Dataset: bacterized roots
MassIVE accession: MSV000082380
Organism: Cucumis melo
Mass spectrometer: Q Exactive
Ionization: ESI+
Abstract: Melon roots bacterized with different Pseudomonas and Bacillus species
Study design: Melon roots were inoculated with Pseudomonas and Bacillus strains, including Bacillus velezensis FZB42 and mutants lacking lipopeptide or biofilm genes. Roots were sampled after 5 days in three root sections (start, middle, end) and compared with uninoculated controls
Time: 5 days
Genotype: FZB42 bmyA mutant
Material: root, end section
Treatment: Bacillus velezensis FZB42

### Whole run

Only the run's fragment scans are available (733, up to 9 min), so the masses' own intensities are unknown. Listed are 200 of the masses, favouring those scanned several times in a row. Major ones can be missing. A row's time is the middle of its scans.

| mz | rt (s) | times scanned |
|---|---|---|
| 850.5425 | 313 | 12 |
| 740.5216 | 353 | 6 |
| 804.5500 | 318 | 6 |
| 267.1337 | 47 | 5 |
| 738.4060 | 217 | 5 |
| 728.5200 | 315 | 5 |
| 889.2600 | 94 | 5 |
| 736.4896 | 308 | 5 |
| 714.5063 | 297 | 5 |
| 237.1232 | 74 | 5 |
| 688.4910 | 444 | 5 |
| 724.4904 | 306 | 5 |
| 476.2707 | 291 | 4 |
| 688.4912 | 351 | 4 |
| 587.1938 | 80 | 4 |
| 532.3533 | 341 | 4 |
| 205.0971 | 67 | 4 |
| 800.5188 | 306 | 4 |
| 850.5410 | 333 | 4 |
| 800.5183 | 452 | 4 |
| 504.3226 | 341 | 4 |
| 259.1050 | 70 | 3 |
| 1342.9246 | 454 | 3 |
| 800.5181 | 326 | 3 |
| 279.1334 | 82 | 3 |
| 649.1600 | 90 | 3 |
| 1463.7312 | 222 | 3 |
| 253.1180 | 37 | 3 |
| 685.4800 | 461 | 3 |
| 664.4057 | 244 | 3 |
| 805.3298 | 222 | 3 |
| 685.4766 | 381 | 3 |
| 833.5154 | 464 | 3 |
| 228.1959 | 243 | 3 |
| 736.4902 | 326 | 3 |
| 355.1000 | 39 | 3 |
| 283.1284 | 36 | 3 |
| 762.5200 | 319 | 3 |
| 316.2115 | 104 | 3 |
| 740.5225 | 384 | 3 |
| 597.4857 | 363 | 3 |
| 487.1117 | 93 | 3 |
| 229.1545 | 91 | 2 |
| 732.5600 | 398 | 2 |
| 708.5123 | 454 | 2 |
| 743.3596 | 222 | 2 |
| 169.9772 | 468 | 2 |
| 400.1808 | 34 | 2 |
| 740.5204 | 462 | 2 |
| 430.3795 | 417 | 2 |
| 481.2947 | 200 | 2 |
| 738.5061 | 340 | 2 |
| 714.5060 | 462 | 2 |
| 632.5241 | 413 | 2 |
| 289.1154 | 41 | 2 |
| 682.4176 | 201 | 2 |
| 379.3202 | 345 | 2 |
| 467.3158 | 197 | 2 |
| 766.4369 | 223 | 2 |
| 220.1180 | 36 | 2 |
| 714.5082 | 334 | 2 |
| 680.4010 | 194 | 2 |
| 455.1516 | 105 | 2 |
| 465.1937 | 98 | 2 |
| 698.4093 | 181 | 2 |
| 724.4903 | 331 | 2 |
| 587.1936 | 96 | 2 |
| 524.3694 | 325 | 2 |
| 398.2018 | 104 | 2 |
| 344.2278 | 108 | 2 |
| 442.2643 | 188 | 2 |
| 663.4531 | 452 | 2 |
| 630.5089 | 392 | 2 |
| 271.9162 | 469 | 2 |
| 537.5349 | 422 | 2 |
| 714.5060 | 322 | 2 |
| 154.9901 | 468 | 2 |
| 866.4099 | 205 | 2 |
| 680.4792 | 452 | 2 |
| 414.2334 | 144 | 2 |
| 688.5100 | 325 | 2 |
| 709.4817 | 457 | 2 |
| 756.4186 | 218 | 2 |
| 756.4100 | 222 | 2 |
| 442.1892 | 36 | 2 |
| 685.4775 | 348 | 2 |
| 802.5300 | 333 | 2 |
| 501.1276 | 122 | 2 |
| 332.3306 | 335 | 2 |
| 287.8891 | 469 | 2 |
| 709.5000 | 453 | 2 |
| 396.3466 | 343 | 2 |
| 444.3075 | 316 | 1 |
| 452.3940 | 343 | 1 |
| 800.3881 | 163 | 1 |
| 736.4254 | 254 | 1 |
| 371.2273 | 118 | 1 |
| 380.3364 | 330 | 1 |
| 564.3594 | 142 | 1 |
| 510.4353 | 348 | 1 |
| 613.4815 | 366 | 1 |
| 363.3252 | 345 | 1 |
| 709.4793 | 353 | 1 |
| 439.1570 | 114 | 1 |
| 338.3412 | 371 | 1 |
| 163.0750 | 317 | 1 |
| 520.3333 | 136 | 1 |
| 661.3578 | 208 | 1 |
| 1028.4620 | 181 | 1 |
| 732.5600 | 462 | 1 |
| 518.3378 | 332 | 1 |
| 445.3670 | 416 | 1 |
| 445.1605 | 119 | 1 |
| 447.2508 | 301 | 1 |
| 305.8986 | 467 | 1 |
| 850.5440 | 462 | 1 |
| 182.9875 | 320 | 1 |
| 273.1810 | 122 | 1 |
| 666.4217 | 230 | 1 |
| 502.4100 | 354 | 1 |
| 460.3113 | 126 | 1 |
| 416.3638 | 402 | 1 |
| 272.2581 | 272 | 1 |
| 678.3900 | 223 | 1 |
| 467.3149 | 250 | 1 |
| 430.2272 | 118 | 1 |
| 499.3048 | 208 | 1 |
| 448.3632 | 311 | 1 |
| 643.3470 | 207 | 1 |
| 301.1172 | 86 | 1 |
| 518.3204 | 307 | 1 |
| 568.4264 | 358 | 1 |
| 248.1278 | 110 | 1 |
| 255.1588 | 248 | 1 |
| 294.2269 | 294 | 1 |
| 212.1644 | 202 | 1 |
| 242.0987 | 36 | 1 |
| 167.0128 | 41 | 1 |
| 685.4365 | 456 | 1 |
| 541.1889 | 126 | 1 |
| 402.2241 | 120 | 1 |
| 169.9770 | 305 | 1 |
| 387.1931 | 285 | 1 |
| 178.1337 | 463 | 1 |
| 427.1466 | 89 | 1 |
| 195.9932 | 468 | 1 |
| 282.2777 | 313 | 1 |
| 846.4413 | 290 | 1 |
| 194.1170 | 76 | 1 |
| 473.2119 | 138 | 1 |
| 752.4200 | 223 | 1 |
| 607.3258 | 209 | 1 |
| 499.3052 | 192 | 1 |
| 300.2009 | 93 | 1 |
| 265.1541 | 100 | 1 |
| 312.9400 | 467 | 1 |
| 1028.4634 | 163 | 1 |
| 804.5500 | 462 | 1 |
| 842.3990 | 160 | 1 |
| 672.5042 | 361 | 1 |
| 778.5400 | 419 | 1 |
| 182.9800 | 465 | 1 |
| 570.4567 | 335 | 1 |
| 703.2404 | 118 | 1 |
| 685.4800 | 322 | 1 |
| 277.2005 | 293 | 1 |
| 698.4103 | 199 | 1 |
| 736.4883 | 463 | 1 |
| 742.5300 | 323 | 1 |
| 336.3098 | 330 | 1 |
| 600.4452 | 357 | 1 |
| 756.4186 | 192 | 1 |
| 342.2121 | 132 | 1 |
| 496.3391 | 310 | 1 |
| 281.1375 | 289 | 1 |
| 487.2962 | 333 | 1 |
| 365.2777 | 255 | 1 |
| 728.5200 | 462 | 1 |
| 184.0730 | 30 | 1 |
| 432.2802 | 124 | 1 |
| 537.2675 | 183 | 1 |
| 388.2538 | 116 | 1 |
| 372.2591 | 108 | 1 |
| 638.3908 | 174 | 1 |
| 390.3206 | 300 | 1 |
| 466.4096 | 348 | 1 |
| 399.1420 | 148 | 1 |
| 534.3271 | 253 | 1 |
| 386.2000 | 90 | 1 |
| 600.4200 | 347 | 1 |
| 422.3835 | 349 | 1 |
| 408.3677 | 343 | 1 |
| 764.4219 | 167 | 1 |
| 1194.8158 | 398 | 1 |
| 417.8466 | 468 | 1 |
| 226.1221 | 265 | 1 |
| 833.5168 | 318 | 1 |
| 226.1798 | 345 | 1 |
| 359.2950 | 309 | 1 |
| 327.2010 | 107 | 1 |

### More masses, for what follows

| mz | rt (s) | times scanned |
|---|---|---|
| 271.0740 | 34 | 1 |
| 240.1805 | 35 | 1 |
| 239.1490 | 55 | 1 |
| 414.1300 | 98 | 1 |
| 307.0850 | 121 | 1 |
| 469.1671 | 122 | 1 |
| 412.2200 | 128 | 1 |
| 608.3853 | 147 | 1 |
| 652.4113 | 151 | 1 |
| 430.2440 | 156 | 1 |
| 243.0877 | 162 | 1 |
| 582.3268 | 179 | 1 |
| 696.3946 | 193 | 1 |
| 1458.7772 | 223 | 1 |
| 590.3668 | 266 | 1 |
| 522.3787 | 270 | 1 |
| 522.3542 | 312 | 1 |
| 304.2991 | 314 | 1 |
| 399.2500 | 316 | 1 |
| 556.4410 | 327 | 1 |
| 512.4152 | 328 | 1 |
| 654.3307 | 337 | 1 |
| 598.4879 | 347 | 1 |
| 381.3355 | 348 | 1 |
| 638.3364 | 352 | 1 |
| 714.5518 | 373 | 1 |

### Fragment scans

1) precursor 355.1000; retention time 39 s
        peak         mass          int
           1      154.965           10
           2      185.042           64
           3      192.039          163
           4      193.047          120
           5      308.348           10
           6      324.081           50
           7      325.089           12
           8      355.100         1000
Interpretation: [M+Na]+ of C14H20O9; a weak lead is Leonuriside A, COc1cc(O)cc(OC)c1OC1OC(CO)C(O)C(O)C1O or something close to it. (p = 0.52).
Candidates for C14H20O9 [M+Na]+, with the chance of each:
  Leonuriside A, COc1cc(O)cc(OC)c1OC1OC(CO)C(O)C(O)C1O: 0.32
  Koaburaside, COc1cc(OC2OC(CO)C(O)C(O)C2O)cc(OC)c1O: 0.16
  other: 0.52
Assigned peaks:
  355.100 C14H20NaO9+ (precursor)
  325.089 C13H18NaO8+ (loss of CH2O)
  324.081 C13H17NaO8+•
  193.047 C8H10NaO4+
  192.039 C8H9NaO4+•
  185.042 C6H10NaO5+

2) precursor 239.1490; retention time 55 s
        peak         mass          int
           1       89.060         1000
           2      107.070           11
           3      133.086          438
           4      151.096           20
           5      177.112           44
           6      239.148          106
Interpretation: [M+H]+ of C10H22O6, probably pentaethylene glycol, OCCOCCOCCOCCOCCO. (p = 0.90). Likely class: Organooxygen compounds.
Candidates for C10H22O6 [M+H]+, with the chance of each:
  pentaethylene glycol, OCCOCCOCCOCCOCCO: 0.90
  other: 0.10
Assigned peaks:
  239.148 C10H23O6+ (precursor)
  177.112 C8H17O4+ (piece *CCOCCOCCOCCO)
  133.086 C6H13O3+ (piece *CCOCCOCCO)
  89.060 C4H9O2+ (piece *CCOCCO)

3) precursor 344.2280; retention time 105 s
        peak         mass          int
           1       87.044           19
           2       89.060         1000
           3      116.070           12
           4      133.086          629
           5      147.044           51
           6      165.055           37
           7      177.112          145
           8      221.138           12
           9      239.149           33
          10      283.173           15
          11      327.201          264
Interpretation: Best structure, with high confidence: heptaethylene glycol, OCCOCCOCCOCCOCCOCCOCCO (C14H30O8, [M+NH4]+). (p = 0.96).
Candidates for C14H30O8 [M+NH4]+, with the chance of each:
  heptaethylene glycol, OCCOCCOCCOCCOCCOCCOCCO: 0.96
  other: 0.04
Assigned peaks:
  327.201 C14H31O8+ (loss of NH3)
  177.112 C8H17O4+ (piece *CCOCCOCCOCCO)
  147.044 C9H7O2+
  133.086 C6H13O3+ (piece *CCOCCOCCO)
  89.060 C4H9O2+ (piece *CCOCCO)

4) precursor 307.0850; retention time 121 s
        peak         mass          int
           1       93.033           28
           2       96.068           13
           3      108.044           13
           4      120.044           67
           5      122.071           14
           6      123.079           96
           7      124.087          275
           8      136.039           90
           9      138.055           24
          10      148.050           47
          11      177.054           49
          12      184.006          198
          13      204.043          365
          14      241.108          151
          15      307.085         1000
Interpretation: [M+H]+ of C13H14N4O3S, probably Cc1cc(C)nc(NS(=O)(=O)c2ccc(NC=O)cc2)n1. (p = 0.73).
Candidates for C13H14N4O3S [M+H]+, with the chance of each:
  Cc1cc(C)nc(NS(=O)(=O)c2ccc(NC=O)cc2)n1: 0.73
  other: 0.27
Assigned peaks:
  307.085 C13H15N4O3S+ (precursor)
  241.108 C13H13N4O+ (loss of H2O2S)
  204.043 C6H10N3O3S+
  184.006 C7H6NO3S+ (piece *S(=O)(=O)c1ccc(NC=O)cc1)
  177.054 C10H9O3+
  148.050 C7H6N3O+
  138.055 C7H8NO2+
  136.039 C7H6NO2+
  124.087 C6H10N3+ (piece *Nc1nc(C)cc(C)n1)
  123.079 C6H9N3+•
  120.044 C7H6NO+ (piece *c1ccc(NC=O)cc1)
  93.033 C6H5O+

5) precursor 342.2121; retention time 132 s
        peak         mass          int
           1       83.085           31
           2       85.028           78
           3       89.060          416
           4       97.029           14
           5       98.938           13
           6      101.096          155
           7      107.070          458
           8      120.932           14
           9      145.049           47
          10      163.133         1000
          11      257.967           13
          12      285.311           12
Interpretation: [M+NH4]+ of C14H28O8; probably CCCCOCCOCCOC1OC(CO)C(O)C(O)C1O or a near isomer. (p = 0.74). Likely class: Organooxygen compounds.
Assigned peaks:
  163.133 C8H19O3+
  145.049 C6H9O4+
  107.070 C4H11O3+
  101.096 C6H13O+
  89.060 C4H9O2+
  85.028 C4H5O2+

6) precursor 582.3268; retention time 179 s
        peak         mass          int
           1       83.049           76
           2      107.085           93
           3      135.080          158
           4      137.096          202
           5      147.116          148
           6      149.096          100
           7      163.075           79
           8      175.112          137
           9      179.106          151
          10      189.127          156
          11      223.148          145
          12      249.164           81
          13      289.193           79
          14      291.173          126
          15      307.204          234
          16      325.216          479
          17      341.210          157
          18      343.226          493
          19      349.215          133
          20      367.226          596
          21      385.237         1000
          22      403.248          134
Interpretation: [M+NH4]+ of C30H44O10; a weak lead is CC(=O)C1C(O)CC2(C)C3CC=C4C(CC(OC5OC(CO)C(O)C(O)C5O)C(=O)C4(C)C)C3(C)C(=O)CC12C or something close to it. (p = 0.51). Likely class: Steroids and steroid derivatives.
Candidates for C30H44O10 [M+NH4]+, with the chance of each:
  CC(=O)C1C(O)CC2(C)C3CC=C4C(CC(OC5OC(CO)C(O)C(O)C5O)C(=O)C4(C)C)C3(C)C(=O)CC12C: 0.39
  other: 0.61
Assigned peaks:
  403.248 C24H35O5+
  385.237 C24H33O4+
  343.226 C22H31O3+
  341.210 C22H29O3+
  325.216 C22H29O2+
  307.204 C22H27O+
  291.173 C21H23O+
  249.164 C19H21+
  223.148 C17H19+
  189.127 C13H17O+
  179.106 C11H15O2+
  175.112 C12H15O+
  163.075 C10H11O2+
  149.096 C10H13O+
  147.116 C11H15+
  137.096 C9H13O+
  135.080 C9H11O+
  107.085 C8H11+
  83.049 C5H7O+

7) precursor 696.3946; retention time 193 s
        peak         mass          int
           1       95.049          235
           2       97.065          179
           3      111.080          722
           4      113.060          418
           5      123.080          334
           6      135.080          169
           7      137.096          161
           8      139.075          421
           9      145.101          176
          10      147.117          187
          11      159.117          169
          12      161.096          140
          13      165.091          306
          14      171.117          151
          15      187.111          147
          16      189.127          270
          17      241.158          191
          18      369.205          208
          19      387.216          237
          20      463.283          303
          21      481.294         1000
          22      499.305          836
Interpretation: [M+NH4]+ of C36H54O12. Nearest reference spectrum arvenin III, CC(C)(O)C=CC(=O)C(C)(O)C1C(O)CC2(C)C3CC=C4C(CC(OC5OC(CO)C(O)C(O)C5O)C(=O)C4(C)C)C3(C)C(=O)CC12C; the fit is partial, so an isomer is as likely. Belongs to Lipids and lipid-like molecules > Steroids and steroid derivatives.
Assigned peaks:
  499.305 C30H43O6+
  387.216 C23H31O5+
  369.205 C23H29O4+
  241.158 C17H21O+
  189.127 C13H17O+
  187.111 C13H15O+
  171.117 C13H15+
  161.096 C11H13O+
  159.117 C12H15+
  147.117 C11H15+
  145.101 C11H13+
  139.075 C8H11O2+
  137.096 C9H13O+
  135.080 C9H11O+
  123.080 C8H11O+
  113.060 C6H9O2+
  111.080 C7H11O+
  97.065 C6H9O+
  95.049 C6H7O+

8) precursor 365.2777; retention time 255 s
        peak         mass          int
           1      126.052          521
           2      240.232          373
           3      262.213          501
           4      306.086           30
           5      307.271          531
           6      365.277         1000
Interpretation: [M+Na]+ of C19H38N2O3: Lauramidopropyl betaine, CCCCCCCCCCCC(=O)NCCC[N+](C)(C)CC(=O)[O-], or an isomer much like it. (p = 0.94). Likely class: Carboxylic acids and derivatives.
Assigned peaks:
  365.277 C19H38N2NaO3+ (precursor)
  307.271 C17H36N2NaO+ (loss of C2H2O2)
  262.213 C15H29NNaO+
  240.232 C15H30NO+
  126.052 C4H9NNaO2+

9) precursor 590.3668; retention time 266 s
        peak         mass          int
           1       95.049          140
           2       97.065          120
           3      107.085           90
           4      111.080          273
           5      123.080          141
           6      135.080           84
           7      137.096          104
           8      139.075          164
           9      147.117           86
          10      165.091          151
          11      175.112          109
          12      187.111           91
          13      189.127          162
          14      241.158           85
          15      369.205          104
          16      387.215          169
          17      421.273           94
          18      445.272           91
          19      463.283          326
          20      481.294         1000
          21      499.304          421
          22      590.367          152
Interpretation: Tentatively CCC(=O)OC(C)(C)C=CC(=O)C(C)(O)C1C(O)CC2(C)C3CC=C4C(CC(O)C(=O)C4(C)C)C3(C)C(=O)CC12C (C33H48O8, [M+NH4]+). (p = 0.62). Likely class: Steroids and steroid derivatives.
Candidates for C33H48O8 [M+NH4]+, with the chance of each:
  CCC(=O)OC(C)(C)C=CC(=O)C(C)(O)C1C(O)CC2(C)C3CC=C4C(CC(O)C(=O)C4(C)C)C3(C)C(=O)CC12C: 0.62
  other: 0.38
Assigned peaks:
  590.367 C33H52NO8+ (precursor)
  499.304 C30H43O6+ (loss of C3H9NO2)
  481.294 C30H41O5+
  463.283 C30H39O4+
  445.272 C30H37O3+
  387.215 C23H31O5+
  369.205 C23H29O4+
  241.158 C17H21O+
  189.127 C13H17O+
  187.111 C13H15O+
  175.112 C12H15O+
  165.091 C10H13O2+
  147.117 C11H15+
  139.075 C8H11O2+
  137.096 C9H13O+
  135.080 C9H11O+
  123.080 C8H11O+
  111.080 C7H11O+
  107.085 C8H11+
  97.065 C6H9O+
  95.049 C6H7O+

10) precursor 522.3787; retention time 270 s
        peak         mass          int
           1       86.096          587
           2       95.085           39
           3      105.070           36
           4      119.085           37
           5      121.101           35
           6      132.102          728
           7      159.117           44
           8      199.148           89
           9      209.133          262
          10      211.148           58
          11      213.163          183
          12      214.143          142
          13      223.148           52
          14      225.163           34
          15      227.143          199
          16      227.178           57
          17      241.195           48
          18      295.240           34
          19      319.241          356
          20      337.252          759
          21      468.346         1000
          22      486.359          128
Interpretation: [M+H]+ of C30H51NO6: Leucocholic acid, CC(C)CC(NC(=O)CCC(C)C1CCC2C3C(O)CC4CC(O)CCC4(C)C3CC(O)C12C)C(=O)O, or an isomer much like it. (p = 0.96). Likely class: Steroids and steroid derivatives.
Candidates for C30H51NO6 [M+H]+, with the chance of each:
  Leucocholic acid, CC(C)CC(NC(=O)CCC(C)C1CCC2C3C(O)CC4CC(O)CCC4(C)C3CC(O)C12C)C(=O)O: 0.08
  Ile-CA, CCC(C)C(NC(=O)CCC(C)C1CCC2C3C(O)CC4CC(O)CCC4(C)C3CC(O)C12C)C(=O)O: 0.06
  CC(CCC(=O)NCCCCCC(=O)O)C1CCC2C3C(O)CC4CC(O)CCC4(C)C3CC(O)C12C: 0.06
  CCC(C)C(NC(=O)CCC(C)C1CCC2C3CC(O)C4CC(O)CCC4(C)C3CC(O)C12C)C(=O)O: 0.03
  COC(=O)C(NC(=O)CCC(C)C1CCC2C3C(O)CC4CC(O)CCC4(C)C3CC(O)C12C)C(C)C: 0.03
  other: 0.74
Assigned peaks:
  486.359 C30H48NO4+ (loss of 2 H2O)
  468.346 C30H46NO3+ (loss of 3 H2O)
  241.195 C18H25+
  227.178 C17H23+
  227.143 C16H19O+
  223.148 C17H19+
  214.143 C11H20NO3+
  213.163 C16H21+
  211.148 C16H19+
  209.133 C16H17+
  199.148 C15H19+
  159.117 C12H15+
  132.102 C6H14NO2+
  86.096 C5H12N+

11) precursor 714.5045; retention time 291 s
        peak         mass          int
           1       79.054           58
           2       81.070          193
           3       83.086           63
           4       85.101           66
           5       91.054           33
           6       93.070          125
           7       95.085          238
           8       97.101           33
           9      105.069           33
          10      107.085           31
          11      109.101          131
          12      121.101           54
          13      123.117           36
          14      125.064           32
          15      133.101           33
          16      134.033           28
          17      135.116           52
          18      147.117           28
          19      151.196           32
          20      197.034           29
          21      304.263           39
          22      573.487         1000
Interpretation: PE 34:3, C39H72NO8P, [M+H]+; phosphatidylethanolamine by its class-specific fragments.
Assigned peaks:
  573.487 C37H65O4+
  135.116 C10H15+
  121.101 C9H13+
  109.101 C8H13+
  95.085 C7H11+
  93.070 C7H9+
  85.101 C6H13+
  83.086 C6H11+
  81.070 C6H9+
  79.054 C6H7+

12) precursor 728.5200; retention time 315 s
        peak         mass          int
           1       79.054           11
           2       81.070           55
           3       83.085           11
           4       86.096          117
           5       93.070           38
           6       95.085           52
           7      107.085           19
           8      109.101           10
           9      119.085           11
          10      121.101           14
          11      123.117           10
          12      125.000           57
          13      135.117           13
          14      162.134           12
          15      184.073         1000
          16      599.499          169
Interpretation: PC 32:3, C40H74NO8P, [M+H]+; phosphatidylcholine by its class-specific fragments.
Assigned peaks:
  599.499 C39H67O4+
  184.073 C5H15NO4P+
  125.000 C2H6O4P+
  95.085 C7H11+
  86.096 C5H12N+
  81.070 C6H9+

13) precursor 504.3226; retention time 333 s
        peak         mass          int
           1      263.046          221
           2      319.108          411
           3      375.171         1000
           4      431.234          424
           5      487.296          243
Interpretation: Tentatively CC(C)(C)c1cc2c(c(C(C)(C)C)c1)OP(=O)(O)Oc1c(cc(C(C)(C)C)cc1C(C)(C)C)C2 (C29H43O4P, [M+NH4]+). (p = 0.63).
Candidates for C29H43O4P [M+NH4]+, with the chance of each:
  CC(C)(C)c1cc2c(c(C(C)(C)C)c1)OP(=O)(O)Oc1c(cc(C(C)(C)C)cc1C(C)(C)C)C2: 0.63
  other: 0.37
Assigned peaks:
  487.296 C29H44O4P+ (loss of NH3)
  431.234 C25H36O4P+ (loss of C4H11N)
  375.171 C21H28O4P+
  319.108 C17H20O4P+
  263.046 C13H12O4P+

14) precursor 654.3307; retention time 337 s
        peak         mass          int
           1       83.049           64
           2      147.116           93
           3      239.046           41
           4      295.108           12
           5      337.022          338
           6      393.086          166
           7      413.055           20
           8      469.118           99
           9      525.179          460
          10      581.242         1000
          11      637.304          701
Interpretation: Tentatively CC(C)(C)c1ccc(OP2(=O)OCC3(CO2)COP(=O)(Oc2ccc(C(C)(C)C)cc2C(C)(C)C)OC3)c(C(C)(C)C)c1 (C33H50O8P2, [M+NH4]+). (p = 0.66). Likely class: Organic phosphoric acids and derivatives.
Candidates for C33H50O8P2 [M+NH4]+, with the chance of each:
  CC(C)(C)c1ccc(OP2(=O)OCC3(CO2)COP(=O)(Oc2ccc(C(C)(C)C)cc2C(C)(C)C)OC3)c(C(C)(C)C)c1: 0.66
  other: 0.34
Assigned peaks:
  637.304 C33H51O8P2+ (loss of NH3)
  581.242 C29H43O8P2+ (loss of C4H11N)
  525.179 C25H35O8P2+
  469.118 C21H27O8P2+
  393.086 C15H23O8P2+
  337.022 C11H15O8P2+
  239.046 C11H12O4P+
  147.116 C11H15+
  83.049 C5H7O+

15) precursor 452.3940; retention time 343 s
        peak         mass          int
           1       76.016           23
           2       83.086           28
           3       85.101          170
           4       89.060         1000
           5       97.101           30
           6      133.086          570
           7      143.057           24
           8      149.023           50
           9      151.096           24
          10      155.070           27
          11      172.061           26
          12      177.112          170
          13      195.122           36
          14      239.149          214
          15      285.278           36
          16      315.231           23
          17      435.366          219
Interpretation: [M+NH4]+ of C24H50O6; a weak lead is CCCCCCCCCCCCCCOCCOCCOCCOCCOCCO or something close to it. (p = 0.54). Likely class: Organooxygen compounds.
Assigned peaks:
  435.366 C24H51O6+ (loss of NH3)
  239.149 C10H23O6+
  85.101 C6H13+

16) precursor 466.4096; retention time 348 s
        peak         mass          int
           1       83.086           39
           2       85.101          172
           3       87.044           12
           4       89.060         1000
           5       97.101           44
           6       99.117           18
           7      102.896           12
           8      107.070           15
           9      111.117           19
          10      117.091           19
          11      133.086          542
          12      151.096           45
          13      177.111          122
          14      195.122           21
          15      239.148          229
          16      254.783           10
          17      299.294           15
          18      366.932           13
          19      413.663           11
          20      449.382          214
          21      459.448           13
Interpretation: [M+NH4]+ of C25H52O6; a weak lead is CCCCCCCCCCCCCCCOCCOCCOCCOCCOCCO or something close to it. (p = 0.54).
Assigned peaks:
  449.382 C25H53O6+ (loss of NH3)
  239.148 C10H23O6+
  151.096 C6H15O4+
  97.101 C7H13+
  85.101 C6H13+

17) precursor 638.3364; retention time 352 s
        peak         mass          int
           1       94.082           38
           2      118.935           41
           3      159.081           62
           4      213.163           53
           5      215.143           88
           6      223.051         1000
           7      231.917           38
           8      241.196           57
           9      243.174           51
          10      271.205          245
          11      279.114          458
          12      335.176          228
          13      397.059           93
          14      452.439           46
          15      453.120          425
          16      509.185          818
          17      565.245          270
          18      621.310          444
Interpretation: Tentatively CC(C)(C)c1ccc(OP2OCC3(CO2)COP(=O)(Oc2ccc(C(C)(C)C)cc2C(C)(C)C)OC3)c(C(C)(C)C)c1 (C33H50O7P2, [M+NH4]+). (p = 0.53).
Candidates for C33H50O7P2 [M+NH4]+, with the chance of each:
  CC(C)(C)c1ccc(OP2OCC3(CO2)COP(=O)(Oc2ccc(C(C)(C)C)cc2C(C)(C)C)OC3)c(C(C)(C)C)c1: 0.53
  other: 0.47
Assigned peaks:
  621.310 C33H51O7P2+ (loss of NH3)
  565.245 C29H43O7P2+ (loss of C4H11N)
  509.185 C25H35O7P2+
  453.120 C21H27O7P2+
  397.059 C17H19O7P2+
  279.114 C15H20O3P+
  271.205 C19H27O+
  243.174 C17H23O+
  241.196 C18H25+
  223.051 C11H12O3P+
  215.143 C15H19O+
  213.163 C16H21+
  159.081 C11H11O+

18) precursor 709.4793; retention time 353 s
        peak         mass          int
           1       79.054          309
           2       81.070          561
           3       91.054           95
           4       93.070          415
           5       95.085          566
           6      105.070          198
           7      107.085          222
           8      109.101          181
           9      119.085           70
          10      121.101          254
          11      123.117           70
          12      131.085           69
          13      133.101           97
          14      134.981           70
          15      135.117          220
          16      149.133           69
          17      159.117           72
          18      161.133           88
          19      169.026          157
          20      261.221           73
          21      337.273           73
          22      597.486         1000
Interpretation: [M+H]+ of C40H69O8P; a weak lead is CCC=CCC=CCC=CCCCCCCCC(=O)OC(COC(=O)CCCCCCCC=CCC=CCCCCC)COP(=O)(O)OC or something close to it. (p = 0.55). Likely class: Glycerophospholipids.
Assigned peaks:
  597.486 C39H65O4+
  337.273 C21H37O3+
  261.221 C18H29O+
  169.026 C4H10O5P+
  161.133 C12H17+
  159.117 C12H15+
  149.133 C11H17+
  135.117 C10H15+
  133.101 C10H13+
  131.085 C10H11+
  123.117 C9H15+
  121.101 C9H13+
  119.085 C9H11+
  109.101 C8H13+
  107.085 C8H11+
  105.070 C8H9+
  95.085 C7H11+
  93.070 C7H9+
  91.054 C7H7+
  81.070 C6H9+
  79.054 C6H7+

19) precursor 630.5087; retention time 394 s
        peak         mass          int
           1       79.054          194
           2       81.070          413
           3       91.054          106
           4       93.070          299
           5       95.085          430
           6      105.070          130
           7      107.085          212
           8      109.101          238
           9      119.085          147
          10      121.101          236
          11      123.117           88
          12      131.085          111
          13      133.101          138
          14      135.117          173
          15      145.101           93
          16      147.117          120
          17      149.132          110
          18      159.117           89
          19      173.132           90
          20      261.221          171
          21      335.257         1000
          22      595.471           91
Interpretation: Lipid: DG 18:3_18:3 (C39H64O5, [M+NH4]+).
Assigned peaks:
  595.471 C39H63O4+ (loss of H2O + NH3)
  335.257 C21H35O3+
  261.221 C18H29O+
  173.132 C13H17+
  159.117 C12H15+
  149.132 C11H17+
  147.117 C11H15+
  145.101 C11H13+
  135.117 C10H15+
  133.101 C10H13+
  131.085 C10H11+
  123.117 C9H15+
  121.101 C9H13+
  119.085 C9H11+
  109.101 C8H13+
  107.085 C8H11+
  105.070 C8H9+
  95.085 C7H11+
  93.070 C7H9+
  91.054 C7H7+
  81.070 C6H9+
  79.054 C6H7+

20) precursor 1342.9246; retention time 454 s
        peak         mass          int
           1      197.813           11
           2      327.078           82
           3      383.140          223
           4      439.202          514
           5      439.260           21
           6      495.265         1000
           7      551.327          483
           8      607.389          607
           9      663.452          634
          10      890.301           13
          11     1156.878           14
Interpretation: Tentatively Tris(2,4-di-tert-butylphenyl)phosphate, CC(C)(C)c1ccc(OP(=O)(Oc2ccc(C(C)(C)C)cc2C(C)(C)C)Oc2ccc(C(C)(C)C)cc2C(C)(C)C)c(C(C)(C)C)c1 (C42H63O4P, [2M+NH4]+). This ion alone may not settle the call. (p = 0.63)

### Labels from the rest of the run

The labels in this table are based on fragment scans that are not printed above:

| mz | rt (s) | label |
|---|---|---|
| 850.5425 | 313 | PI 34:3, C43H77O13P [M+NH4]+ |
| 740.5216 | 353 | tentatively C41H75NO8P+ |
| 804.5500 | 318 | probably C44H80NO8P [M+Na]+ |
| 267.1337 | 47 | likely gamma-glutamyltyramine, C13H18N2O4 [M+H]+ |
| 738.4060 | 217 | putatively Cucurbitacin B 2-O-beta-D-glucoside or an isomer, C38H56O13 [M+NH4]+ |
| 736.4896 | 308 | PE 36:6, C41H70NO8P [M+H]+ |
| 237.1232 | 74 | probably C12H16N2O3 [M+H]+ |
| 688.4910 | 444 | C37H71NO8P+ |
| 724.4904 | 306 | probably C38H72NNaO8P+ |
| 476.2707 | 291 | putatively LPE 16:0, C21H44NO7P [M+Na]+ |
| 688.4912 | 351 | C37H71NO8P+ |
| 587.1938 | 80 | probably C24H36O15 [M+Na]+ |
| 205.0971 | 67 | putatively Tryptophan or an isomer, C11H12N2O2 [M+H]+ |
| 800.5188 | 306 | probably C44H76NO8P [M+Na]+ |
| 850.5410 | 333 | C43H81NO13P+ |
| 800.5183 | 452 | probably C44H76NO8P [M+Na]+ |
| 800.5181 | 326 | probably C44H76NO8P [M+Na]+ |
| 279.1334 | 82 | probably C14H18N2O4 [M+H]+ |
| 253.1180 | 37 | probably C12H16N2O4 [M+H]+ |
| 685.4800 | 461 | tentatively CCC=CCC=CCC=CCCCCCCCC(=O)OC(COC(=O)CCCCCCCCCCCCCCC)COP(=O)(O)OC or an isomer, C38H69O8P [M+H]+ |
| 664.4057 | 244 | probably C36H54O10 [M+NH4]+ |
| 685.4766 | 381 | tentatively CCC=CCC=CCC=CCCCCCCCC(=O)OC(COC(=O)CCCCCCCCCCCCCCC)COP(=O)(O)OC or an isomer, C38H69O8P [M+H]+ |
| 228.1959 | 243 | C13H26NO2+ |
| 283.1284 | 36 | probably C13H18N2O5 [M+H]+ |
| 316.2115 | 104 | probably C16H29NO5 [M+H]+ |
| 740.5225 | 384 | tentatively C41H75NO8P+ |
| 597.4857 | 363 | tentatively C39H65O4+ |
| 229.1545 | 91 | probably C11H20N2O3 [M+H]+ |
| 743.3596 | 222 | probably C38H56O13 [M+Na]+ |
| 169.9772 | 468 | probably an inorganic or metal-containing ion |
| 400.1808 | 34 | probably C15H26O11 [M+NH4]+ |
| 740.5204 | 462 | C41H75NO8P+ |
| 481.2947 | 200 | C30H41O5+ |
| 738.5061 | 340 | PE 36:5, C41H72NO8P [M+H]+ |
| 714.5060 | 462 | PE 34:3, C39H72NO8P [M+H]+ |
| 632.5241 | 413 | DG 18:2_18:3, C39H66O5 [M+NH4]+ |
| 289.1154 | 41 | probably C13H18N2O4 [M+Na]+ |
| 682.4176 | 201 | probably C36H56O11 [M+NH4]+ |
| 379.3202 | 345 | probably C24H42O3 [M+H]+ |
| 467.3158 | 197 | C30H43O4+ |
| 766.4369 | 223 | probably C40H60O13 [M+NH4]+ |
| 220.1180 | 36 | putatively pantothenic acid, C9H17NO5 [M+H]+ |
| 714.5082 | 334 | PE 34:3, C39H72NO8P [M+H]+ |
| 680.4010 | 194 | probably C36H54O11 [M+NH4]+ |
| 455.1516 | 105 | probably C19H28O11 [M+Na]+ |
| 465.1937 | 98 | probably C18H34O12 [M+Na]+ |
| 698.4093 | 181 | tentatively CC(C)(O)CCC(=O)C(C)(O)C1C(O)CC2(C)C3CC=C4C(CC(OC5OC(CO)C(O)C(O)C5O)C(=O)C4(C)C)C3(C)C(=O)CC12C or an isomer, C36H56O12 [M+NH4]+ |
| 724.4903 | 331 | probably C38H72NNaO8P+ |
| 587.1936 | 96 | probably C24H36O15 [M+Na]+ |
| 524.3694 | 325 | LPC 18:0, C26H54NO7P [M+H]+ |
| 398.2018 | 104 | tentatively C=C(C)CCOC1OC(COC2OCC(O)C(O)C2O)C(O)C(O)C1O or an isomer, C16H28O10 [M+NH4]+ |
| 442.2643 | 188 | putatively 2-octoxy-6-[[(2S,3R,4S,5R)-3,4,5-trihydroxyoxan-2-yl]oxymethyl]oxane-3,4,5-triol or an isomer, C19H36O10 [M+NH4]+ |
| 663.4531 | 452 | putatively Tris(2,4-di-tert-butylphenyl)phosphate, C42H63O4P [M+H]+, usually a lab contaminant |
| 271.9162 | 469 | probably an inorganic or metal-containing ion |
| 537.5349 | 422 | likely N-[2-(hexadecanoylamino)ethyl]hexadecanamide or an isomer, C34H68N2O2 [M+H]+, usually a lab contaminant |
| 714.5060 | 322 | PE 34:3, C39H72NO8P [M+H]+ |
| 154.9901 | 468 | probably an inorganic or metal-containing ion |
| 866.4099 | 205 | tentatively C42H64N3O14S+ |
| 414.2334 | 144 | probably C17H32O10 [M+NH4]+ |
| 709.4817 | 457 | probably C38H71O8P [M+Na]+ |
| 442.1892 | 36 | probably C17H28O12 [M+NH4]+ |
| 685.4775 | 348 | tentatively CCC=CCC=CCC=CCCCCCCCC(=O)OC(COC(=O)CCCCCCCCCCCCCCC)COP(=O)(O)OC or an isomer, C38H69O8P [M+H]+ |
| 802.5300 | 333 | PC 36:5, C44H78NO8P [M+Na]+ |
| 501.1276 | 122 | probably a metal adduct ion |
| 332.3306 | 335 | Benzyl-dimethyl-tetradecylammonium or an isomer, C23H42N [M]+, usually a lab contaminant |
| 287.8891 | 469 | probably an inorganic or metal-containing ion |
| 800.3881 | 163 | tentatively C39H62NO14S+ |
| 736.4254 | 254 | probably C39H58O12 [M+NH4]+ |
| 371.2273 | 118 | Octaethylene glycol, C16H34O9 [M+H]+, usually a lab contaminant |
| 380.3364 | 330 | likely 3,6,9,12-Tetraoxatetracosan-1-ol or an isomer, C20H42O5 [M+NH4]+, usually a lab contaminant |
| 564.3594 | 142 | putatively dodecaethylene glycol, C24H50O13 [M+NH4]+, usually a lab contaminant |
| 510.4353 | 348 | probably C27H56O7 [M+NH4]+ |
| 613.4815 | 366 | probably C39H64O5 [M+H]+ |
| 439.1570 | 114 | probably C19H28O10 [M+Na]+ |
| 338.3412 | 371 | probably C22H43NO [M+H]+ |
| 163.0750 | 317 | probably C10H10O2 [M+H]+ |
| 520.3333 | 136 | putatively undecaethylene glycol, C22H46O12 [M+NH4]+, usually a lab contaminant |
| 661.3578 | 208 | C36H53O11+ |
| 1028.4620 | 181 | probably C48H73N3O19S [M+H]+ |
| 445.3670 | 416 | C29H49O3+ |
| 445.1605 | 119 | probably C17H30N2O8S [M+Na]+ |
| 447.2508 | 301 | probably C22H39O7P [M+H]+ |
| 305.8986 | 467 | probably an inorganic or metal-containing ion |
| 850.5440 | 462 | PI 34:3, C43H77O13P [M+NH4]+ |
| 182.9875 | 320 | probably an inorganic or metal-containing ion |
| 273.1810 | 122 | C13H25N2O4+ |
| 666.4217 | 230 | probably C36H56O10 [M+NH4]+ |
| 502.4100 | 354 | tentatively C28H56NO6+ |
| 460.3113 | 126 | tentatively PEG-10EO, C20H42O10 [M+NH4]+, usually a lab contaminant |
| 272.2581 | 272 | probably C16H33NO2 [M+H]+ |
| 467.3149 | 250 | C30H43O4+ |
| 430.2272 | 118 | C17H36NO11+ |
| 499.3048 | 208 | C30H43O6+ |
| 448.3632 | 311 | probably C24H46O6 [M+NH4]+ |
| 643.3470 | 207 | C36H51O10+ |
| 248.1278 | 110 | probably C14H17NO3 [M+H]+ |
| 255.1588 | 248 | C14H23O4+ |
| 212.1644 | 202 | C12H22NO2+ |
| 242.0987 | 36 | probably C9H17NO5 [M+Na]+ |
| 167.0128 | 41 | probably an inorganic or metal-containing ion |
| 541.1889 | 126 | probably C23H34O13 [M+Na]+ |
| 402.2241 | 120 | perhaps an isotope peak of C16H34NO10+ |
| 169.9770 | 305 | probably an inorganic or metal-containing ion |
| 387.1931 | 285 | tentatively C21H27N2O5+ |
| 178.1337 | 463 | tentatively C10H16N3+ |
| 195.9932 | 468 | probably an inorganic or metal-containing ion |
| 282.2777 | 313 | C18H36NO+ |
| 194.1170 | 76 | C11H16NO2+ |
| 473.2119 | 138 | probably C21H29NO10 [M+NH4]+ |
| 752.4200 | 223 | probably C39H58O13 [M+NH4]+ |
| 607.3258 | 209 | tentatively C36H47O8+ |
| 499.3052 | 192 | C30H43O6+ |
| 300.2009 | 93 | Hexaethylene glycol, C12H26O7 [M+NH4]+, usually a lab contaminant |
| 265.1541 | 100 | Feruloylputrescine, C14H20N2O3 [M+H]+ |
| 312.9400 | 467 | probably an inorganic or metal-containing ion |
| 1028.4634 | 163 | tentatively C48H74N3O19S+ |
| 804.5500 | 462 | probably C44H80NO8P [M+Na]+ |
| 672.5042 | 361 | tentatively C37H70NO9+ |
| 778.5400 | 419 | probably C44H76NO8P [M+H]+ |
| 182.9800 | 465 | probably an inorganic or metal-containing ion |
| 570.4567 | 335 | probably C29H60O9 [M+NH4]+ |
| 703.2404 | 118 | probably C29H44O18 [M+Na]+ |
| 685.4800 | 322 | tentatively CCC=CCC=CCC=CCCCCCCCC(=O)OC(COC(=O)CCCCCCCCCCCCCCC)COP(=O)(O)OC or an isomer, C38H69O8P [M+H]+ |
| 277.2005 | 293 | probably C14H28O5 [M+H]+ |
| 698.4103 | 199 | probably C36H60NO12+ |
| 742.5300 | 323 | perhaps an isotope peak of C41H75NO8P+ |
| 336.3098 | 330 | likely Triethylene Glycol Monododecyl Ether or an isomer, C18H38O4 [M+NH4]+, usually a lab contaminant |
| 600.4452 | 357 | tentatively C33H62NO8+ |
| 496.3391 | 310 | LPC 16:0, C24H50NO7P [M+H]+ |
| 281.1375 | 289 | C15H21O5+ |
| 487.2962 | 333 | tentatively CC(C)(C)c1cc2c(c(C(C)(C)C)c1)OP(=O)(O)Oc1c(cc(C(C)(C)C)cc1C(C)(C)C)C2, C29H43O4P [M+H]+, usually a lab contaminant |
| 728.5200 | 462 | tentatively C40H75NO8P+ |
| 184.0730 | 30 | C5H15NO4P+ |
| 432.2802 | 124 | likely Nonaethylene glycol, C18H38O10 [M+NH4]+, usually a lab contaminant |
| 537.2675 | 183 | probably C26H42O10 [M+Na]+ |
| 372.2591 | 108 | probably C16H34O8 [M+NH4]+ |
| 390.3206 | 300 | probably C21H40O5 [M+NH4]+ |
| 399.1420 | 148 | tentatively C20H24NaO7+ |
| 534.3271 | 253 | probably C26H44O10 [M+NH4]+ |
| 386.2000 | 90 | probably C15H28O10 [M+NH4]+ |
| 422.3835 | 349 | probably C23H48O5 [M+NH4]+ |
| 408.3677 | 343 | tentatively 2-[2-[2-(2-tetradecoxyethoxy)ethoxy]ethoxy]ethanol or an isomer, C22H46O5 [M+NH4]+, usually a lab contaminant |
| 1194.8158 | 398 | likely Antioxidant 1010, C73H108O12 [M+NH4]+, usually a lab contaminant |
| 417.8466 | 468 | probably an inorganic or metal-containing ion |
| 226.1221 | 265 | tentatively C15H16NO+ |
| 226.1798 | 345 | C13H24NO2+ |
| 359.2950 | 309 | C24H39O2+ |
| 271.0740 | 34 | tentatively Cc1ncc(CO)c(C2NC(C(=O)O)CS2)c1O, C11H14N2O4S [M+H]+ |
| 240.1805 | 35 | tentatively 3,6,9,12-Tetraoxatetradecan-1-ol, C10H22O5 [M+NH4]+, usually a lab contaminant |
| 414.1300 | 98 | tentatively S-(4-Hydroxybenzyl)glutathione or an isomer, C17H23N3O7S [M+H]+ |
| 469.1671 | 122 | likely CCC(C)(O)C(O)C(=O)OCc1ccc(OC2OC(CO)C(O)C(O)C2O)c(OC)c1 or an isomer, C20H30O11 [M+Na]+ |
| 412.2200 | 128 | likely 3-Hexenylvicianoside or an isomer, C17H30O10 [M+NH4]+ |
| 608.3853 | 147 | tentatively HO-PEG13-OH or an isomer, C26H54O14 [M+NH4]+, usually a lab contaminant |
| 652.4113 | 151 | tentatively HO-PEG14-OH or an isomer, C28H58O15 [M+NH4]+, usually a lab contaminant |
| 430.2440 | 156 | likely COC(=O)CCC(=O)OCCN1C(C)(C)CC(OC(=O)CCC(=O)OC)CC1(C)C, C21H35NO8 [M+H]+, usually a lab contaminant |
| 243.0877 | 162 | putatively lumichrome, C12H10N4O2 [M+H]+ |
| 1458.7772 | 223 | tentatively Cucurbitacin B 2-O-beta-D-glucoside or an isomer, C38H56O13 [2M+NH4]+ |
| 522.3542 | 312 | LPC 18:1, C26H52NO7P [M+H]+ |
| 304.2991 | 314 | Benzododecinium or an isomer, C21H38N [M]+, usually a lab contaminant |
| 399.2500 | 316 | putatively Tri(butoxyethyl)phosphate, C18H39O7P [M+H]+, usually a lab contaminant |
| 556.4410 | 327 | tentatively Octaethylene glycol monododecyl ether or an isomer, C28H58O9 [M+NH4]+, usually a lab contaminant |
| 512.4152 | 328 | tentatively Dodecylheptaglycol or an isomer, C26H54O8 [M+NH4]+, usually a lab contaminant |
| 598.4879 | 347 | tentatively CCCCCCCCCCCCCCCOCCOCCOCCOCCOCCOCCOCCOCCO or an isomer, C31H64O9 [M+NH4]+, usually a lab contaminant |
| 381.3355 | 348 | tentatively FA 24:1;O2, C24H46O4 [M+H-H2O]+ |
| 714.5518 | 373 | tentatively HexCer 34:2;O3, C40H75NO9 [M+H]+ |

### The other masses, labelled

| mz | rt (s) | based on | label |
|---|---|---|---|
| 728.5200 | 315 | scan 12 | PC 32:3, C40H74NO8P [M+H]+ |
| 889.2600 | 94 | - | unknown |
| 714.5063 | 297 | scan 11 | PE 34:3, C39H72NO8P [M+H]+ |
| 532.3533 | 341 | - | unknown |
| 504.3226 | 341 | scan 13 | tentatively CC(C)(C)c1cc2c(c(C(C)(C)C)c1)OP(=O)(O)Oc1c(cc(C(C)(C)C)cc1C(C)(C)C)C2, C29H43O4P [M+NH4]+, usually a lab contaminant |
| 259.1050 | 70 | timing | probably [M+Na]+ of the molecule that gives 237.1232 (C12H16N2O3) |
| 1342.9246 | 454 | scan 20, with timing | probably [2M+NH4]+ of the molecule that gives 663.4531 (putatively Tris(2,4-di-tert-butylphenyl)phosphate), usually a lab contaminant |
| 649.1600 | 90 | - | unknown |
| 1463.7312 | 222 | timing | probably [2M+Na]+ of the molecule that gives 1458.7772 (tentatively Cucurbitacin B 2-O-beta-D-glucoside or an isomer) |
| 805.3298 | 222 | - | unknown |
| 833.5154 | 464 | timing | probably [M+H]+ of the molecule that gives 850.5440 (PI 34:3) |
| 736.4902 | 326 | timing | probably [M+Na]+ of the molecule that gives 714.5060 (PE 34:3) |
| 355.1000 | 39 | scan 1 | tentatively Leonuriside A or an isomer, C14H20O9 [M+Na]+ |
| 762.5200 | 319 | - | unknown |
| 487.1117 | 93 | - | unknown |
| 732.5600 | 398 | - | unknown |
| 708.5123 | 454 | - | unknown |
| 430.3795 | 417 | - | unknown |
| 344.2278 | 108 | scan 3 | heptaethylene glycol, C14H30O8 [M+NH4]+, usually a lab contaminant |
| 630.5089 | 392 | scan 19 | DG 18:3_18:3, C39H64O5 [M+NH4]+ |
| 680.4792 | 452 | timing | probably [M+NH4]+ of the molecule that gives 663.4531 (putatively Tris(2,4-di-tert-butylphenyl)phosphate), usually a lab contaminant |
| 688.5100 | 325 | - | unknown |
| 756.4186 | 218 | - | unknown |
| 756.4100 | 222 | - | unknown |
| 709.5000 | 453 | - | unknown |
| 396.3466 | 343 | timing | probably [M+NH4]+ of the molecule that gives 379.3202 (C24H42O3) |
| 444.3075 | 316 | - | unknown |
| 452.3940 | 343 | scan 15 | tentatively CCCCCCCCCCCCCCOCCOCCOCCOCCOCCO or an isomer, C24H50O6 [M+NH4]+, usually a lab contaminant |
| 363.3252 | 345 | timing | probably [M+H-2H2O]+ of the molecule that gives 381.3355 (tentatively FA 24:1;O2) |
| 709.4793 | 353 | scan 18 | tentatively CCC=CCC=CCC=CCCCCCCCC(=O)OC(COC(=O)CCCCCCCC=CCC=CCCCCC)COP(=O)(O)OC or an isomer, C40H69O8P [M+H]+ |
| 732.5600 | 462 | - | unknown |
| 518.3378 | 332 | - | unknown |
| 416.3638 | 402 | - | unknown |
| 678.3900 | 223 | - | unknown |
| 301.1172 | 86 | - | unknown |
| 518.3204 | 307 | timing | probably [M+Na]+ of the molecule that gives 496.3391 (LPC 16:0) |
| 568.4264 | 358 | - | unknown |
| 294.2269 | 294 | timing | probably [M+NH4]+ of the molecule that gives 277.2005 (C14H28O5) |
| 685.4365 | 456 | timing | probably [M+Na]+ of the molecule that gives 663.4531 (putatively Tris(2,4-di-tert-butylphenyl)phosphate), usually a lab contaminant |
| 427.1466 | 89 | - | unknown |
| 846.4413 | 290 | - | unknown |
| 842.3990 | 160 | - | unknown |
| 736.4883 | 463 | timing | probably [M+Na]+ of the molecule that gives 714.5060 (PE 34:3) |
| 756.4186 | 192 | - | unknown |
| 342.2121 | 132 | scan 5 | likely CCCCOCCOCCOC1OC(CO)C(O)C(O)C1O or an isomer, C14H28O8 [M+NH4]+, usually a lab contaminant |
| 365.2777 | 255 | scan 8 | Lauramidopropyl betaine or an isomer, C19H38N2O3 [M+Na]+, usually a lab contaminant |
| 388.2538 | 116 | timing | probably [M+NH4]+ of the molecule that gives 371.2273 (Octaethylene glycol), usually a lab contaminant |
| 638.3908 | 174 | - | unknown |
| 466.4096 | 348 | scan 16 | tentatively CCCCCCCCCCCCCCCOCCOCCOCCOCCOCCO or an isomer, C25H52O6 [M+NH4]+, usually a lab contaminant |
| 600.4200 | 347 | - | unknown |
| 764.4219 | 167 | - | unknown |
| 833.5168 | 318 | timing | probably [M+H]+ of the molecule that gives 850.5425 (PI 34:3) |
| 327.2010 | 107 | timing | probably [M+H]+ of the molecule that gives 344.2278 (heptaethylene glycol), usually a lab contaminant |
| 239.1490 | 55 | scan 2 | likely pentaethylene glycol, C10H22O6 [M+H]+, usually a lab contaminant |
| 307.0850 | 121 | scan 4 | likely Cc1cc(C)nc(NS(=O)(=O)c2ccc(NC=O)cc2)n1, C13H14N4O3S [M+H]+ |
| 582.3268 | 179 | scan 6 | tentatively CC(=O)C1C(O)CC2(C)C3CC=C4C(CC(OC5OC(CO)C(O)C(O)C5O)C(=O)C4(C)C)C3(C)C(=O)CC12C or an isomer, C30H44O10 [M+NH4]+ |
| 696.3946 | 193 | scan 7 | tentatively arvenin III or an isomer, C36H54O12 [M+NH4]+ |
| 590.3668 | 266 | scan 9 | tentatively CCC(=O)OC(C)(C)C=CC(=O)C(C)(O)C1C(O)CC2(C)C3CC=C4C(CC(O)C(=O)C4(C)C)C3(C)C(=O)CC12C, C33H48O8 [M+NH4]+ |
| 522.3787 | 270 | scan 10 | Leucocholic acid or an isomer, C30H51NO6 [M+H]+ |
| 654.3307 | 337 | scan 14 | tentatively CC(C)(C)c1ccc(OP2(=O)OCC3(CO2)COP(=O)(Oc2ccc(C(C)(C)C)cc2C(C)(C)C)OC3)c(C(C)(C)C)c1, C33H50O8P2 [M+NH4]+, usually a lab contaminant |
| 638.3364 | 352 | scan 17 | tentatively CC(C)(C)c1ccc(OP2OCC3(CO2)COP(=O)(Oc2ccc(C(C)(C)C)cc2C(C)(C)C)OC3)c(C(C)(C)C)c1, C33H50O7P2 [M+NH4]+, usually a lab contaminant |

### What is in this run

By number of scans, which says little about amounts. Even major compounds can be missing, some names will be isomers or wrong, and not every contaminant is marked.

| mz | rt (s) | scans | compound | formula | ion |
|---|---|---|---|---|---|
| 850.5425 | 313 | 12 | PI 34:3 | C43H77O13P | [M+NH4]+ |
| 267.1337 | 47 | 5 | likely gamma-glutamyltyramine | C13H18N2O4 | [M+H]+ |
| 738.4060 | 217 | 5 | putatively Cucurbitacin B 2-O-beta-D-glucoside or an isomer | C38H56O13 | [M+NH4]+ |
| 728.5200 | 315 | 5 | PC 32:3 | C40H74NO8P | [M+H]+ |
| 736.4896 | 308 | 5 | PE 36:6 | C41H70NO8P | [M+H]+ |
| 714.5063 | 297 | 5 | PE 34:3 | C39H72NO8P | [M+H]+ |
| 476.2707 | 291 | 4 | putatively LPE 16:0 | C21H44NO7P | [M+Na]+ |
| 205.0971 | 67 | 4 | putatively Tryptophan or an isomer | C11H12N2O2 | [M+H]+ |
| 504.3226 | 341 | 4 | tentatively CC(C)(C)c1cc2c(c(C(C)(C)C)c1)OP(=O)(O)Oc1c(cc(C(C)(C)C)cc1C(C)(C)C)C2, usually a lab contaminant | C29H43O4P | [M+NH4]+ |
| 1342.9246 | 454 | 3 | putatively Tris(2,4-di-tert-butylphenyl)phosphate, usually a lab contaminant | C42H63O4P | probably [2M+NH4]+ |
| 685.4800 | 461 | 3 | tentatively CCC=CCC=CCC=CCCCCCCCC(=O)OC(COC(=O)CCCCCCCCCCCCCCC)COP(=O)(O)OC or an isomer | C38H69O8P | [M+H]+ |
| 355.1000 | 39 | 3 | tentatively Leonuriside A or an isomer | C14H20O9 | [M+Na]+ |
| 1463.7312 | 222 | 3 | tentatively Cucurbitacin B 2-O-beta-D-glucoside or an isomer | C38H56O13 | probably [2M+Na]+ |
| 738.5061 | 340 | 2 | PE 36:5 | C41H72NO8P | [M+H]+ |
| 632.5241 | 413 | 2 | DG 18:2_18:3 | C39H66O5 | [M+NH4]+ |
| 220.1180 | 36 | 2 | putatively pantothenic acid | C9H17NO5 | [M+H]+ |
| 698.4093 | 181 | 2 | tentatively CC(C)(O)CCC(=O)C(C)(O)C1C(O)CC2(C)C3CC=C4C(CC(OC5OC(CO)C(O)C(O)C5O)C(=O)C4(C)C)C3(C)C(=O)CC12C or an isomer | C36H56O12 | [M+NH4]+ |
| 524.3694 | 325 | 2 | LPC 18:0 | C26H54NO7P | [M+H]+ |
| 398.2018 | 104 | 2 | tentatively C=C(C)CCOC1OC(COC2OCC(O)C(O)C2O)C(O)C(O)C1O or an isomer | C16H28O10 | [M+NH4]+ |
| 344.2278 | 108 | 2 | heptaethylene glycol, usually a lab contaminant | C14H30O8 | [M+NH4]+ |
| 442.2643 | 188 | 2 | putatively 2-octoxy-6-[[(2S,3R,4S,5R)-3,4,5-trihydroxyoxan-2-yl]oxymethyl]oxane-3,4,5-triol or an isomer | C19H36O10 | [M+NH4]+ |
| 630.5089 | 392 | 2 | DG 18:3_18:3 | C39H64O5 | [M+NH4]+ |
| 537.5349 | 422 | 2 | likely N-[2-(hexadecanoylamino)ethyl]hexadecanamide or an isomer, usually a lab contaminant | C34H68N2O2 | [M+H]+ |
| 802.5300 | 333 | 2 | PC 36:5 | C44H78NO8P | [M+Na]+ |
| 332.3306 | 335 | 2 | Benzyl-dimethyl-tetradecylammonium or an isomer, usually a lab contaminant | C23H42N | [M]+ |
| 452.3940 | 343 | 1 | tentatively CCCCCCCCCCCCCCOCCOCCOCCOCCOCCO or an isomer, usually a lab contaminant | C24H50O6 | [M+NH4]+ |
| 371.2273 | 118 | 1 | Octaethylene glycol, usually a lab contaminant | C16H34O9 | [M+H]+ |
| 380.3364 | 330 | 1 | likely 3,6,9,12-Tetraoxatetracosan-1-ol or an isomer, usually a lab contaminant | C20H42O5 | [M+NH4]+ |
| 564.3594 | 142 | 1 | putatively dodecaethylene glycol, usually a lab contaminant | C24H50O13 | [M+NH4]+ |
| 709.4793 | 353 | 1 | tentatively CCC=CCC=CCC=CCCCCCCCC(=O)OC(COC(=O)CCCCCCCC=CCC=CCCCCC)COP(=O)(O)OC or an isomer | C40H69O8P | [M+H]+ |
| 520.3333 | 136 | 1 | putatively undecaethylene glycol, usually a lab contaminant | C22H46O12 | [M+NH4]+ |
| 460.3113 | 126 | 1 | tentatively PEG-10EO, usually a lab contaminant | C20H42O10 | [M+NH4]+ |
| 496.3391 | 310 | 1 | LPC 16:0 | C24H50NO7P | [M+H]+ |
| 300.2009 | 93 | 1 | Hexaethylene glycol, usually a lab contaminant | C12H26O7 | [M+NH4]+ |
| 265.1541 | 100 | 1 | Feruloylputrescine | C14H20N2O3 | [M+H]+ |
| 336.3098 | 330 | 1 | likely Triethylene Glycol Monododecyl Ether or an isomer, usually a lab contaminant | C18H38O4 | [M+NH4]+ |
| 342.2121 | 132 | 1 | likely CCCCOCCOCCOC1OC(CO)C(O)C(O)C1O or an isomer, usually a lab contaminant | C14H28O8 | [M+NH4]+ |
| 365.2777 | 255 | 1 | Lauramidopropyl betaine or an isomer, usually a lab contaminant | C19H38N2O3 | [M+Na]+ |
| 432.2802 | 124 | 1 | likely Nonaethylene glycol, usually a lab contaminant | C18H38O10 | [M+NH4]+ |
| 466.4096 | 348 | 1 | tentatively CCCCCCCCCCCCCCCOCCOCCOCCOCCOCCO or an isomer, usually a lab contaminant | C25H52O6 | [M+NH4]+ |
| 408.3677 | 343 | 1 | tentatively 2-[2-[2-(2-tetradecoxyethoxy)ethoxy]ethoxy]ethanol or an isomer, usually a lab contaminant | C22H46O5 | [M+NH4]+ |
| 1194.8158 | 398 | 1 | likely Antioxidant 1010, usually a lab contaminant | C73H108O12 | [M+NH4]+ |
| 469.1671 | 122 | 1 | likely CCC(C)(O)C(O)C(=O)OCc1ccc(OC2OC(CO)C(O)C(O)C2O)c(OC)c1 or an isomer | C20H30O11 | [M+Na]+ |
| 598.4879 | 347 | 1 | tentatively CCCCCCCCCCCCCCCOCCOCCOCCOCCOCCOCCOCCOCCO or an isomer, usually a lab contaminant | C31H64O9 | [M+NH4]+ |
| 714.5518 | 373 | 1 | tentatively HexCer 34:2;O3 | C40H75NO9 | [M+H]+ |
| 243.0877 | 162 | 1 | putatively lumichrome | C12H10N4O2 | [M+H]+ |
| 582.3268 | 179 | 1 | tentatively CC(=O)C1C(O)CC2(C)C3CC=C4C(CC(OC5OC(CO)C(O)C(O)C5O)C(=O)C4(C)C)C3(C)C(=O)CC12C or an isomer | C30H44O10 | [M+NH4]+ |
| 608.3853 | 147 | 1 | tentatively HO-PEG13-OH or an isomer, usually a lab contaminant | C26H54O14 | [M+NH4]+ |
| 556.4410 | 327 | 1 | tentatively Octaethylene glycol monododecyl ether or an isomer, usually a lab contaminant | C28H58O9 | [M+NH4]+ |
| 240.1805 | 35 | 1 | tentatively 3,6,9,12-Tetraoxatetradecan-1-ol, usually a lab contaminant | C10H22O5 | [M+NH4]+ |
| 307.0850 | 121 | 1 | likely Cc1cc(C)nc(NS(=O)(=O)c2ccc(NC=O)cc2)n1 | C13H14N4O3S | [M+H]+ |
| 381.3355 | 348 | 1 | tentatively FA 24:1;O2 | C24H46O4 | [M+H-H2O]+ |
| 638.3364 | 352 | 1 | tentatively CC(C)(C)c1ccc(OP2OCC3(CO2)COP(=O)(Oc2ccc(C(C)(C)C)cc2C(C)(C)C)OC3)c(C(C)(C)C)c1, usually a lab contaminant | C33H50O7P2 | [M+NH4]+ |
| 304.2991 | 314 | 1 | Benzododecinium or an isomer, usually a lab contaminant | C21H38N | [M]+ |
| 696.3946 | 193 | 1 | tentatively arvenin III or an isomer | C36H54O12 | [M+NH4]+ |
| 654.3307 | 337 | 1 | tentatively CC(C)(C)c1ccc(OP2(=O)OCC3(CO2)COP(=O)(Oc2ccc(C(C)(C)C)cc2C(C)(C)C)OC3)c(C(C)(C)C)c1, usually a lab contaminant | C33H50O8P2 | [M+NH4]+ |
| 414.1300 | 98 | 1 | tentatively S-(4-Hydroxybenzyl)glutathione or an isomer | C17H23N3O7S | [M+H]+ |
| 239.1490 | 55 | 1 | likely pentaethylene glycol, usually a lab contaminant | C10H22O6 | [M+H]+ |
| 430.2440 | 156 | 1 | likely COC(=O)CCC(=O)OCCN1C(C)(C)CC(OC(=O)CCC(=O)OC)CC1(C)C, usually a lab contaminant | C21H35NO8 | [M+H]+ |
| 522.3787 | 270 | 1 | Leucocholic acid or an isomer | C30H51NO6 | [M+H]+ |
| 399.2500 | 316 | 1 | putatively Tri(butoxyethyl)phosphate, usually a lab contaminant | C18H39O7P | [M+H]+ |
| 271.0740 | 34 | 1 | tentatively Cc1ncc(CO)c(C2NC(C(=O)O)CS2)c1O | C11H14N2O4S | [M+H]+ |
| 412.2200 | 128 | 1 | likely 3-Hexenylvicianoside or an isomer | C17H30O10 | [M+NH4]+ |
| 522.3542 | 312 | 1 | LPC 18:1 | C26H52NO7P | [M+H]+ |
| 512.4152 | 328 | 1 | tentatively Dodecylheptaglycol or an isomer, usually a lab contaminant | C26H54O8 | [M+NH4]+ |
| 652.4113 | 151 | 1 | tentatively HO-PEG14-OH or an isomer, usually a lab contaminant | C28H58O15 | [M+NH4]+ |
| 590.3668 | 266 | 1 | tentatively CCC(=O)OC(C)(C)C=CC(=O)C(C)(O)C1C(O)CC2(C)C3CC=C4C(CC(O)C(=O)C4(C)C)C3(C)C(=O)CC12C | C33H48O8 | [M+NH4]+ |